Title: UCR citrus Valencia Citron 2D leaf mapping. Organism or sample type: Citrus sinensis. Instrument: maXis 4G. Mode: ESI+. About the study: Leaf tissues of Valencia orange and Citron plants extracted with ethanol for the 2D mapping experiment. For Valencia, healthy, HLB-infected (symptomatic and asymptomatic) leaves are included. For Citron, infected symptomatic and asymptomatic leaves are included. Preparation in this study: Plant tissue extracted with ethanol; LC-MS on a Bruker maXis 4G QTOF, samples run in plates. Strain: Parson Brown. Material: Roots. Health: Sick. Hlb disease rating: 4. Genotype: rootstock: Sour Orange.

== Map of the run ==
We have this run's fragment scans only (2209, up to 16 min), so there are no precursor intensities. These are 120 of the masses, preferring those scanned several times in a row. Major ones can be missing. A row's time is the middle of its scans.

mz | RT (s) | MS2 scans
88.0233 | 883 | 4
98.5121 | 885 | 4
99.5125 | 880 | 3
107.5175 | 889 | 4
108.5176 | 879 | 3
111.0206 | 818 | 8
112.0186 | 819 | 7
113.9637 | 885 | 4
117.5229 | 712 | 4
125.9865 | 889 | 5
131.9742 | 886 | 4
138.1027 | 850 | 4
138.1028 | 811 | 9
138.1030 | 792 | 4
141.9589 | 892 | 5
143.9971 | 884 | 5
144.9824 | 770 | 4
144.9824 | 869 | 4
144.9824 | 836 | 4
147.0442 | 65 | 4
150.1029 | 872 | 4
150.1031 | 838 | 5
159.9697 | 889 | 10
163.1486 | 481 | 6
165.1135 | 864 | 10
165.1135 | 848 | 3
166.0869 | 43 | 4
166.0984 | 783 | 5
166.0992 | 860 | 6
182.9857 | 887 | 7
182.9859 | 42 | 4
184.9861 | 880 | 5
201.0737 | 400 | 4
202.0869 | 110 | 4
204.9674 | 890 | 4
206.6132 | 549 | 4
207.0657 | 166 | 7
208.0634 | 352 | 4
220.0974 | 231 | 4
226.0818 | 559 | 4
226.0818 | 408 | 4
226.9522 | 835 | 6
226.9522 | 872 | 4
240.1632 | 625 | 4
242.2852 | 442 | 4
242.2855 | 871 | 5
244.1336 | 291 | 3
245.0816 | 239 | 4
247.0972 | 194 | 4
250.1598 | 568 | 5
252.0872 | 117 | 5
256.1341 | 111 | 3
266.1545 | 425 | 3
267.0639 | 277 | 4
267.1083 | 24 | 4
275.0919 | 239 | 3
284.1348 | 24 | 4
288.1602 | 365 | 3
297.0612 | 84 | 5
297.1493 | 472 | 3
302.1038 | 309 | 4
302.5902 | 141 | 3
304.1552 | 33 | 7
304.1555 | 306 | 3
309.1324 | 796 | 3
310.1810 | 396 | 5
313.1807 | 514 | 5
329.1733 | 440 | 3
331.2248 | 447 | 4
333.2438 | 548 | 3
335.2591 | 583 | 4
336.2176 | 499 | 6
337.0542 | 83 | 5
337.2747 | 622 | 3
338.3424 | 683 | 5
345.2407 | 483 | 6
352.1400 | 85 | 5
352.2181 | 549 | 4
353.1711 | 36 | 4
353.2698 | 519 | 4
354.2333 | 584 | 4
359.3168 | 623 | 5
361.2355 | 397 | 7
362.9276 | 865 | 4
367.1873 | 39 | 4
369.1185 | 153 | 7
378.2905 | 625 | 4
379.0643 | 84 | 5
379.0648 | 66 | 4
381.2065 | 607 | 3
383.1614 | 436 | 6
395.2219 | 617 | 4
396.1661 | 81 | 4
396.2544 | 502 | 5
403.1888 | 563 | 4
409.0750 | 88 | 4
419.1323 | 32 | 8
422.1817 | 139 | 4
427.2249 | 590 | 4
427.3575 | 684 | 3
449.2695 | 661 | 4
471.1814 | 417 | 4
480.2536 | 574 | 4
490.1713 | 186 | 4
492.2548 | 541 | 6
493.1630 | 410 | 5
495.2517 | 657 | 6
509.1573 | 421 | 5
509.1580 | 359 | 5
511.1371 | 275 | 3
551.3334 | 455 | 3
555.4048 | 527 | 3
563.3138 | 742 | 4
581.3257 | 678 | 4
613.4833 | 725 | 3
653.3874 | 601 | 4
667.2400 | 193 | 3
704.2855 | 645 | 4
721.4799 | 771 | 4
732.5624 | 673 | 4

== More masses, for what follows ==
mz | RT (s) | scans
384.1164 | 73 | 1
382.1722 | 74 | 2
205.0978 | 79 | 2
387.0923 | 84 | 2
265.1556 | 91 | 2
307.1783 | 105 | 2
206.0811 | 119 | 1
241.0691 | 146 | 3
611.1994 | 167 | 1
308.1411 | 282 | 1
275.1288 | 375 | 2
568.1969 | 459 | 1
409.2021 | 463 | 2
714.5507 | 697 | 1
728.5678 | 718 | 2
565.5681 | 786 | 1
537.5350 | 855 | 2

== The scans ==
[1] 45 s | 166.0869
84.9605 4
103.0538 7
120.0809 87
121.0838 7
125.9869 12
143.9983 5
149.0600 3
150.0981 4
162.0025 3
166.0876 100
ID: C9H11NO2, seen as [M+H]+; assigned to Phenylalanine, NC(Cc1ccccc1)C(=O)O. This scan alone may not settle the call. Confidence 0.92.
Chance of each structure for C9H11NO2 [M+H]+:
  92% Phenylalanine, NC(Cc1ccccc1)C(=O)O
  8% not listed
Peaks:
  103.0538 C8H7+ (loss of CH5NO2)
  120.0809 C8H10N+ phenylalanine immonium
  166.0876 C9H12NO2+ precursor

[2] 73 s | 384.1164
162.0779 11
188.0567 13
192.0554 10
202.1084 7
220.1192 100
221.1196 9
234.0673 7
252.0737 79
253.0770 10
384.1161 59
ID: Likely S-N6-succinyladenosine, O=C(O)CC(Nc1ncnc2c1ncn2C1OC(CO)C(O)C1O)C(=O)O (C14H17N5O8, [M+H]+). Confidence 0.73.
Chance of each structure for C14H17N5O8 [M+H]+:
  73% S-N6-succinyladenosine, O=C(O)CC(Nc1ncnc2c1ncn2C1OC(CO)C(O)C1O)C(=O)O
  27% not listed
Peaks:
  162.0779 C7H8N5+
  188.0567 C8H6N5O+ (loss of C6H12O7)
  252.0737 C9H10N5O4+ (piece *n1cnc2c(NC(CC(=O)O)C(=O)O)ncnc21)
  384.1161 C14H18N5O8+ precursor

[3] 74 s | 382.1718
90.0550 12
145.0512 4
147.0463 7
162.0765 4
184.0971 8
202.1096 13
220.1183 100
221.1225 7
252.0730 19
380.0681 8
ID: Likely Zeatin-o-glucoside, CC(=CCNc1ncnc2nc[nH]c12)COC1OC(CO)C(O)C(O)C1O or a close isomer (C16H23N5O6, [M+H]+). This scan alone may not settle the call. Confidence 0.71.
Chance of each structure for C16H23N5O6 [M+H]+:
  36% Zeatin-o-glucoside, CC(=CCNc1ncnc2nc[nH]c12)COC1OC(CO)C(O)C(O)C1O
  64% not listed
Peaks:
  90.0550 C3H8NO2+
  184.0971 C9H14NO3+ (loss of C7H10N4O3)
  202.1096 C10H12N5+ (loss of C6H12O6)
  220.1183 C9H18NO5+ (loss of C7H6N4O)
  252.0730 C9H10N5O4+ (loss of C7H14O2)

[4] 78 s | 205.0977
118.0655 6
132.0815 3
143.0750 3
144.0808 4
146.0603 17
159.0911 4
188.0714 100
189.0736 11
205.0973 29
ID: Level 2: Tryptophan | C11H12N2O2 | [M+H]+ | NC(Cc1c[nH]c2ccccc12)C(=O)O The isomer O=C(O)CNCc1c[nH]c2ccccc12 fits about as well.
Peaks:
  118.0655 C8H8N+ (loss of C3H5NO2)
  132.0815 C9H10N+ (loss of C2H3NO2)
  144.0808 C10H10N+ (loss of CH3NO2)
  146.0603 C9H8NO+ (loss of C2H5NO)
  159.0911 C10H11N2+ (loss of CH2O2)
  188.0714 C11H10NO2+ (loss of NH3)
  205.0973 C11H13N2O2+ precursor

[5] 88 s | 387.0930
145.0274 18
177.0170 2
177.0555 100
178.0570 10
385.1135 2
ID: Likely O-Feruloylgalactaric acid, COc1cc(C=CC(=O)OC(C(=O)O)C(O)C(O)C(O)C(=O)O)ccc1O (C16H18O11, [M+H]+). Confidence 0.77. Class: Organooxygen compounds. This ion alone may not settle the call.
Peaks:
  177.0555 C10H9O3+ feruloyl acylium

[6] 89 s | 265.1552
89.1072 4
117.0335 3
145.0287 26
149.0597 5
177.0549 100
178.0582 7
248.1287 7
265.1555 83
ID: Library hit: Feruloylputrescine; C14H20N2O3; [M+H]+; COc1cc(C=CC(=O)NCCCCN)ccc1O.
Peaks:
  89.1072 C4H13N2+ (piece *NCCCCN)
  117.0335 C8H5O+ (loss of C6H16N2O2)
  145.0287 C9H5O2+
  149.0597 C9H9O2+ (piece *C=Cc1ccc(O)c(OC)c1)
  177.0549 C10H9O3+ feruloyl acylium
  248.1287 C14H18NO3+ (loss of NH3)
  265.1555 C14H21N2O3+ precursor

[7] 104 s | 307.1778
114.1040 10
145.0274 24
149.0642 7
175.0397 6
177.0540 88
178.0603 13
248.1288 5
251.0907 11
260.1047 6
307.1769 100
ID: Likely Feruloyl agmatine, COc1cc(C=CC(=O)NCCCCNC(=N)N)ccc1O (C15H22N4O3, [M+H]+). This scan alone may not settle the call. Confidence 0.74.
Chance of each structure for C15H22N4O3 [M+H]+:
  74% Feruloyl agmatine, COc1cc(C=CC(=O)NCCCCNC(=N)N)ccc1O
  26% not listed
Peaks:
  175.0397 C10H7O3+ (loss of C5H16N4)
  177.0540 C10H9O3+ feruloyl acylium
  248.1288 C14H18NO3+ (piece *CCCCNC(=O)C=Cc1ccc(O)c(OC)c1)
  307.1769 C15H23N4O3+ precursor

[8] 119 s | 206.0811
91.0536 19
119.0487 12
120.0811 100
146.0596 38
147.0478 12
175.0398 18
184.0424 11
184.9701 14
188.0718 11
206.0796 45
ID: Tentatively 3-(2,3-dihydroindol-1-yl)-3-oxopropanoic acid, O=C(O)CC(=O)N1CCc2ccccc21 (C11H11NO3, [M+H]+). This scan alone may not settle the call. Confidence 0.54.
Chance of each structure for C11H11NO3 [M+H]+:
  54% 3-(2,3-dihydroindol-1-yl)-3-oxopropanoic acid, O=C(O)CC(=O)N1CCc2ccccc21
  46% not listed
Peaks:
  91.0536 C7H7+ (loss of C4H5NO3)
  119.0487 C8H7O+ (loss of C3H5NO2)
  120.0811 C8H10N+ (loss of C3H2O3)
  146.0596 C9H8NO+ (loss of C2H4O2)
  175.0398 C10H7O3+ (loss of CH5N)
  188.0718 C11H10NO2+ (loss of H2O)
  206.0796 C11H12NO3+ precursor

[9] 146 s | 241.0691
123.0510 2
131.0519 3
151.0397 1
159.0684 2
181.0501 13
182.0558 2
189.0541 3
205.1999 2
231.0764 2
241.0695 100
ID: Tentatively triacetin, CC(=O)OCC(COC(C)=O)OC(C)=O (C9H14O6, [M+Na]+).

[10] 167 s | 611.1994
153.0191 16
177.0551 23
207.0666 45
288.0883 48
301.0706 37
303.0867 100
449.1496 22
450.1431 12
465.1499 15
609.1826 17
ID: Likely Hesperidin, COc1ccc(C2CC(=O)c3c(O)cc(OC4OC(COC5OC(C)C(O)C(O)C5O)C(O)C(O)C4O)cc3O2)cc1O or a close isomer (C28H34O15, [M+H]+). Confidence 0.90. Class: Flavonoids.
Chance of each structure for C28H34O15 [M+H]+:
  7% Hesperidin, COc1ccc(C2CC(=O)c3c(O)cc(OC4OC(COC5OC(C)C(O)C(O)C5O)C(O)C(O)C4O)cc3O2)cc1O
  5% COc1cc(O)cc(C2CC(=O)c3c(O)cc(OC4OC(CO)C(O)C(O)C4OC4OC(C)C(O)C(O)C4O)cc3O2)c1
  5% Clematin, COc1cc(C2CC(=O)c3c(O)cc(OC4OC(COC5OC(C)C(O)C(O)C5O)C(O)C(O)C4O)cc3O2)ccc1O
  4% Neohesperidin, COc1ccc(C2CC(=O)c3c(O)cc(OC4OC(CO)C(O)C(O)C4OC4OC(C)C(O)C(O)C4O)cc3O2)cc1O
  4% COc1ccc(C=CC(=O)c2c(O)cc(OC3OC(CO)C(O)C(O)C3OC3OC(C)C(O)C(O)C3O)cc2O)cc1O
  75% not listed
Peaks:
  153.0191 C7H5O4+
  177.0551 C10H9O3+
  301.0706 C16H13O6+
  303.0867 C16H15O6+

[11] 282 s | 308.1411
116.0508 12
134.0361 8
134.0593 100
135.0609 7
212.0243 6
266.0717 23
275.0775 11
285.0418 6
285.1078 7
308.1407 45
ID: Likely Anitrazafen, COc1ccc(-c2nnc(C)nc2-c2ccc(OC)cc2)cc1 (C18H17N3O2, [M+H]+). This scan alone may not settle the call. Confidence 0.72.
Chance of each structure for C18H17N3O2 [M+H]+:
  72% Anitrazafen, COc1ccc(-c2nnc(C)nc2-c2ccc(OC)cc2)cc1
  28% not listed
Peaks:
  134.0593 C8H8NO+ (loss of C10H10N2O)
  308.1407 C18H18N3O2+ precursor

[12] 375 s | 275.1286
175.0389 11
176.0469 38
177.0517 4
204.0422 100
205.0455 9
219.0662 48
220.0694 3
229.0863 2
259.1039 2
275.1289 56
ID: Tentative: O-Methylcedrelopsin (C16H18O4, [M+H]+), COc1cc2ccc(=O)oc2c(CC=C(C)C)c1OC, or a close isomer.
Peaks:
  176.0469 C10H8O3+•
  204.0422 C11H8O4+•
  219.0662 C12H11O4+ (loss of C4H8)
  275.1289 C16H19O4+ precursor

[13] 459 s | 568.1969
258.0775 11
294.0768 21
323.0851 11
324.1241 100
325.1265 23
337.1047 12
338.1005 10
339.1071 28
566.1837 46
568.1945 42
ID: Tentatively Cn1c2c(OC3c4c(ccc5ccc(=O)oc45)OC(C)(C)C3O)cccc2c(=O)c2c(O)cc3c(c21)C=CC(C)(C)O3 (C33H29NO8, [M+H]+). Confidence 0.54. Class: Quinolines and derivatives. This scan alone may not settle the call.
Chance of each structure for C33H29NO8 [M+H]+:
  54% Cn1c2c(OC3c4c(ccc5ccc(=O)oc45)OC(C)(C)C3O)cccc2c(=O)c2c(O)cc3c(c21)C=CC(C)(C)O3
  46% not listed
Peaks:
  258.0775 C14H12NO4+
  294.0768 C17H12NO4+
  324.1241 C19H18NO4+
  338.1005 C16H18O8+•
  339.1071 C16H19O8+
  568.1945 C33H30NO8+ precursor

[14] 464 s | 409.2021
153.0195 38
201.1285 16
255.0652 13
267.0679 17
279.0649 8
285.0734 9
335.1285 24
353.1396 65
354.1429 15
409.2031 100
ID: [M+H]+ of C25H28O5; a weak lead is 6,8-Diprenylnaringenin, CC(C)=CCc1c(O)c(CC=C(C)C)c2c(c1O)C(=O)CC(c1ccc(O)cc1)O2 or something close to it. This scan alone may not settle the call. Confidence 0.53.
Chance of each structure for C25H28O5 [M+H]+:
  8% 6,8-Diprenylnaringenin, CC(C)=CCc1c(O)c(CC=C(C)C)c2c(c1O)C(=O)CC(c1ccc(O)cc1)O2
  4% CC(C)=CCc1c(O)c(CC=C(C)C)c2c(c1O)C(=O)CC(c1cccc(O)c1)O2 (in silico)
  4% CC(C)=CCc1c(O)c(CC=C(C)C)c2c(c1O)C(=O)C(c1ccc(O)cc1)CO2
  84% not listed
Peaks:
  201.1285 C14H17O+
  255.0652 C15H11O4+ (loss of C10H18O)
  279.0649 C17H11O4+ (loss of C8H18O)
  335.1285 C21H19O4+ (loss of C4H10O)
  353.1396 C21H21O5+ (loss of C4H8)
  409.2031 C25H29O5+ precursor

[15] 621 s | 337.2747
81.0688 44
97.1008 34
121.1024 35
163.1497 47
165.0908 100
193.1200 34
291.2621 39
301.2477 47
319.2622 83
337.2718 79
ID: Tentatively Pregnanetriol, CC(O)C1(O)CCC2C3CCC4CC(O)CCC4(C)C3CCC21C (C21H36O3, [M+H]+).

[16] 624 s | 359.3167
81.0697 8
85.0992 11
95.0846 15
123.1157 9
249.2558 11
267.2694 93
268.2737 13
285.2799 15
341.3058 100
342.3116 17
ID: Likely the lipid MG 18:0 (C21H42O4, [M+H]+). Confidence 0.76.
Peaks:
  81.0697 C6H9+
  267.2694 C18H35O+ (loss of C3H8O3)
  285.2799 C18H37O2+ (loss of C3H6O2)
  341.3058 C21H41O3+ (loss of H2O)

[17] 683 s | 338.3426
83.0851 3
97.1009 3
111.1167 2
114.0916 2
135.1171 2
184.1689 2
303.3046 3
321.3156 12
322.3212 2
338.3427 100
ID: C22H43NO, seen as [M+H]+: FA 22:1 amide. The chain is known only by its carbons and double bonds.
Peaks:
  83.0851 C6H11+
  97.1009 C7H13+
  111.1167 C8H15+
  114.0916 C6H12NO+
  135.1171 C10H15+
  184.1689 C11H22NO+ (loss of C11H22)
  303.3046 C22H39+ (loss of H2O + NH3)
  321.3156 C22H41O+ (loss of NH3)
  338.3427 C22H44NO+ precursor

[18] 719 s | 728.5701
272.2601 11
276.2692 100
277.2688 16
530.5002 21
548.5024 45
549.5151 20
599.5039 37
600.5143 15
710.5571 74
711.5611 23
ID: Lipid HexCer 35:2;O3 (C41H77NO9, [M+H]+); chains and positions are not fixed. Confidence 0.94.
Peaks:
  276.2692 C19H34N+
  548.5024 C35H66NO3+ (loss of C6H12O6)
  599.5039 C39H67O4+
  600.5143 C39H68O4+•
  710.5571 C41H76NO8+ (loss of H2O)

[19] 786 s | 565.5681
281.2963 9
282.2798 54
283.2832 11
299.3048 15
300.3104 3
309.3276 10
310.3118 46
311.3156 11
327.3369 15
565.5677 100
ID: Likely N-[2-(hexadecanoylamino)ethyl]octadecanamide, CCCCCCCCCCCCCCCCCC(=O)NCCNC(=O)CCCCCCCCCCCCCCC or a close isomer (C36H72N2O2, [M+H]+). Confidence 0.73.
Peaks:
  281.2963 C18H37N2+
  282.2798 C18H36NO+
  309.3276 C20H41N2+
  310.3118 C20H40NO+
  327.3369 C20H43N2O+
  565.5677 C36H73N2O2+ precursor

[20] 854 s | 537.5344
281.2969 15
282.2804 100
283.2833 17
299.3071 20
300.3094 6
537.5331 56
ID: [M+H]+ of C34H68N2O2; a weak lead is N-[2-(hexadecanoylamino)ethyl]hexadecanamide, CCCCCCCCCCCCCCCC(=O)NCCNC(=O)CCCCCCCCCCCCCCC or something close to it. Confidence 0.68.
Peaks:
  282.2804 C18H36NO+
  299.3071 C18H39N2O+
  537.5331 C34H69N2O2+ precursor

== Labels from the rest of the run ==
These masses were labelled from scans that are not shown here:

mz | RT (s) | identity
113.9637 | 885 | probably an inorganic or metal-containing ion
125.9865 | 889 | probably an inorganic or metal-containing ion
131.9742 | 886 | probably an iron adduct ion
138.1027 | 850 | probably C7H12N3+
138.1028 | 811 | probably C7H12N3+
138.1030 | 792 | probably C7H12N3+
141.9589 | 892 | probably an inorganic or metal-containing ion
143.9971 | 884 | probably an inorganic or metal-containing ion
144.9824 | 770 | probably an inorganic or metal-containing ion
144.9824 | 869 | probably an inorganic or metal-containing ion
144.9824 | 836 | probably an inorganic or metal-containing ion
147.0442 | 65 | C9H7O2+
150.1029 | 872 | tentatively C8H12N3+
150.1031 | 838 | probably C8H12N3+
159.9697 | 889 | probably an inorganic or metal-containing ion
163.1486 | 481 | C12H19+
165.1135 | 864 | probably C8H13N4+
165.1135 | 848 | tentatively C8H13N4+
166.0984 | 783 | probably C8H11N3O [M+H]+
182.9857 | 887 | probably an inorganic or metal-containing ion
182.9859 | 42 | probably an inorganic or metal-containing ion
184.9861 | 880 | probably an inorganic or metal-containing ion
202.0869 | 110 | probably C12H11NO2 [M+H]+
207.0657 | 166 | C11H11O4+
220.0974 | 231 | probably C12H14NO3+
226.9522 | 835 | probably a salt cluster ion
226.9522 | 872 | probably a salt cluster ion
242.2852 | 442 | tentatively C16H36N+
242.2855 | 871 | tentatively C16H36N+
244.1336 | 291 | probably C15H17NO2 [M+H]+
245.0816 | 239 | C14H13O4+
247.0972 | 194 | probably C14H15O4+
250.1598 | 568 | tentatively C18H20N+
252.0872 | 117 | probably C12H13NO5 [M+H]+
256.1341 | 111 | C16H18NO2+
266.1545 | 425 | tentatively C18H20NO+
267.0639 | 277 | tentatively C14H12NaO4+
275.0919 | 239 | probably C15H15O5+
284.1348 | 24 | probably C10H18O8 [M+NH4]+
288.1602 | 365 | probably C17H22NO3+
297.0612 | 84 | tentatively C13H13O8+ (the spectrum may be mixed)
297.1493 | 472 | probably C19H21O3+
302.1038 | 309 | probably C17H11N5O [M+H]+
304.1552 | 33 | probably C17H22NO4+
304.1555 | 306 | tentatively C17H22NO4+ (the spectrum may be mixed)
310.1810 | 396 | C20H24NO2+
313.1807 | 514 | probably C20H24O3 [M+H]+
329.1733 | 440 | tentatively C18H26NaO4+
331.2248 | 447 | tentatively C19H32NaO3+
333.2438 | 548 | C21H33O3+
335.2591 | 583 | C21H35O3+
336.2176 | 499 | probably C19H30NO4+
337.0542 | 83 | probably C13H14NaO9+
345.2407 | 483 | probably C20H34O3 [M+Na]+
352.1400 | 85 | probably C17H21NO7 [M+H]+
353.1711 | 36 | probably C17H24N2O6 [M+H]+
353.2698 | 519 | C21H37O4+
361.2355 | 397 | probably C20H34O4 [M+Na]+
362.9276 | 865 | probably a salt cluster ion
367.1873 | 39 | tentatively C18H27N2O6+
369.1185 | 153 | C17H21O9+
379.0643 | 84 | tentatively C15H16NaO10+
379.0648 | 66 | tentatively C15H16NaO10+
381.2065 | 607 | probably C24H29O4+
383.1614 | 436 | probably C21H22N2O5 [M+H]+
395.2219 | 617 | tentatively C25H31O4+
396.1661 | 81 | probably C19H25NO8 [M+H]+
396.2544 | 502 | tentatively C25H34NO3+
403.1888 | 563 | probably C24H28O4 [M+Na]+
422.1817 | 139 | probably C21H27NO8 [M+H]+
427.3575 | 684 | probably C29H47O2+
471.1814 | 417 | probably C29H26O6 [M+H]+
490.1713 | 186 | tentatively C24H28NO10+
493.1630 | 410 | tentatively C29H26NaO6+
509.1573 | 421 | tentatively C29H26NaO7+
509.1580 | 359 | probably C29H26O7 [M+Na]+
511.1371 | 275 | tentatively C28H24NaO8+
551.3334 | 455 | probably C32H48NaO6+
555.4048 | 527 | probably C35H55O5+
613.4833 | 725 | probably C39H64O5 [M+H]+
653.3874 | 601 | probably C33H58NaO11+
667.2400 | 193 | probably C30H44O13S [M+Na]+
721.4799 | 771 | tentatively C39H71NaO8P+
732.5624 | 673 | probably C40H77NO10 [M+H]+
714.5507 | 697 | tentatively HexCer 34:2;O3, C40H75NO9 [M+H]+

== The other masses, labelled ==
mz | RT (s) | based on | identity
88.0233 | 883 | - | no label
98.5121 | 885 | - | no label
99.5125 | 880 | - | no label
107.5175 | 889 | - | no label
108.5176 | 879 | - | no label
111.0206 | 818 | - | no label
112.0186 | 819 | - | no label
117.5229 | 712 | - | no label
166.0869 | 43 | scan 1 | likely Phenylalanine, C9H11NO2 [M+H]+
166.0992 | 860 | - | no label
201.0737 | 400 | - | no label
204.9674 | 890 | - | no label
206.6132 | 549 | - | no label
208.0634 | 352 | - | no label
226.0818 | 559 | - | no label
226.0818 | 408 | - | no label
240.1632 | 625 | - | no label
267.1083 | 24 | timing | probably [M+H]+ of the molecule that gives 284.1348 (C10H18O8)
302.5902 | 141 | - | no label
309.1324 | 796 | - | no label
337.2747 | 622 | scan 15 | tentatively Pregnanetriol, C21H36O3 [M+H]+
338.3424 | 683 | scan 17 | putatively FA 22:1 amide, C22H43NO [M+H]+, usually a lab contaminant
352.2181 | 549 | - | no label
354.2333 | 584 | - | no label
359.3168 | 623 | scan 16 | likely MG 18:0, C21H42O4 [M+H]+
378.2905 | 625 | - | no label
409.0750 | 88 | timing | probably [M+Na]+ of the molecule that gives 387.0923 (likely O-Feruloylgalactaric acid)
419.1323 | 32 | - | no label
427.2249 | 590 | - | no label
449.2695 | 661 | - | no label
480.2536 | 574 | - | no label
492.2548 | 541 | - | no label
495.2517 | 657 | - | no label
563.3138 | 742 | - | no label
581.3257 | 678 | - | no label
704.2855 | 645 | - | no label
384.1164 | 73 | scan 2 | likely S-N6-succinyladenosine, C14H17N5O8 [M+H]+
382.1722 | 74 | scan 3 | likely Zeatin-o-glucoside or an isomer, C16H23N5O6 [M+H]+
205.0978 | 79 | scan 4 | putatively Tryptophan or an isomer, C11H12N2O2 [M+H]+
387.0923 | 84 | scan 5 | likely O-Feruloylgalactaric acid, C16H18O11 [M+H]+
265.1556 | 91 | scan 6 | putatively Feruloylputrescine, C14H20N2O3 [M+H]+
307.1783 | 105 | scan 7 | likely Feruloyl agmatine, C15H22N4O3 [M+H]+
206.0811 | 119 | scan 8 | tentatively 3-(2,3-dihydroindol-1-yl)-3-oxopropanoic acid, C11H11NO3 [M+H]+
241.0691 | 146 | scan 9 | tentatively triacetin, C9H14O6 [M+Na]+
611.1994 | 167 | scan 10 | likely Hesperidin or an isomer, C28H34O15 [M+H]+
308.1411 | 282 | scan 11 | likely Anitrazafen, C18H17N3O2 [M+H]+
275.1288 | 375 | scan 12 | tentatively O-Methylcedrelopsin or an isomer, C16H18O4 [M+H]+
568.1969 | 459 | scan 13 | tentatively Cn1c2c(OC3c4c(ccc5ccc(=O)oc45)OC(C)(C)C3O)cccc2c(=O)c2c(O)cc3c(c21)C=CC(C)(C)O3, C33H29NO8 [M+H]+
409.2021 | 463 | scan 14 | tentatively 6,8-Diprenylnaringenin or an isomer, C25H28O5 [M+H]+
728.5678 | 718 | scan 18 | HexCer 35:2;O3, C41H77NO9 [M+H]+
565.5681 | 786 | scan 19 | likely N-[2-(hexadecanoylamino)ethyl]octadecanamide or an isomer, C36H72N2O2 [M+H]+, usually a lab contaminant
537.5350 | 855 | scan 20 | tentatively N-[2-(hexadecanoylamino)ethyl]hexadecanamide or an isomer, C34H68N2O2 [M+H]+, usually a lab contaminant

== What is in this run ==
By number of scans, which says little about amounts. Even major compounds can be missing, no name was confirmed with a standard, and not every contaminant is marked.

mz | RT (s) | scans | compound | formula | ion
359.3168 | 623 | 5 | likely MG 18:0 | C21H42O4 | [M+H]+
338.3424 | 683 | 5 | putatively FA 22:1 amide, usually a lab contaminant | C22H43NO | [M+H]+
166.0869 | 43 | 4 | likely Phenylalanine | C9H11NO2 | [M+H]+
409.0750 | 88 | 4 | likely O-Feruloylgalactaric acid | C16H18O11 | probably [M+Na]+
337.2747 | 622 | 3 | tentatively Pregnanetriol | C21H36O3 | [M+H]+
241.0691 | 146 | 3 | tentatively triacetin | C9H14O6 | [M+Na]+
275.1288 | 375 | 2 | tentatively O-Methylcedrelopsin or an isomer | C16H18O4 | [M+H]+
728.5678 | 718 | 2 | HexCer 35:2;O3 | C41H77NO9 | [M+H]+
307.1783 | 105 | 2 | likely Feruloyl agmatine | C15H22N4O3 | [M+H]+
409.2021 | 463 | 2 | tentatively 6,8-Diprenylnaringenin or an isomer | C25H28O5 | [M+H]+
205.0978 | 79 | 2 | putatively Tryptophan or an isomer | C11H12N2O2 | [M+H]+
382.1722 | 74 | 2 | likely Zeatin-o-glucoside or an isomer | C16H23N5O6 | [M+H]+
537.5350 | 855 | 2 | tentatively N-[2-(hexadecanoylamino)ethyl]hexadecanamide or an isomer, usually a lab contaminant | C34H68N2O2 | [M+H]+
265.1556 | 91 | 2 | putatively Feruloylputrescine | C14H20N2O3 | [M+H]+
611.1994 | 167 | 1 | likely Hesperidin or an isomer | C28H34O15 | [M+H]+
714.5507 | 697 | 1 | tentatively HexCer 34:2;O3 | C40H75NO9 | [M+H]+
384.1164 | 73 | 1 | likely S-N6-succinyladenosine | C14H17N5O8 | [M+H]+
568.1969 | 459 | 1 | tentatively Cn1c2c(OC3c4c(ccc5ccc(=O)oc45)OC(C)(C)C3O)cccc2c(=O)c2c(O)cc3c(c21)C=CC(C)(C)O3 | C33H29NO8 | [M+H]+
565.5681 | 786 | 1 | likely N-[2-(hexadecanoylamino)ethyl]octadecanamide or an isomer, usually a lab contaminant | C36H72N2O2 | [M+H]+
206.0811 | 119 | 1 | tentatively 3-(2,3-dihydroindol-1-yl)-3-oxopropanoic acid | C11H11NO3 | [M+H]+
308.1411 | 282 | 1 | likely Anitrazafen | C18H17N3O2 | [M+H]+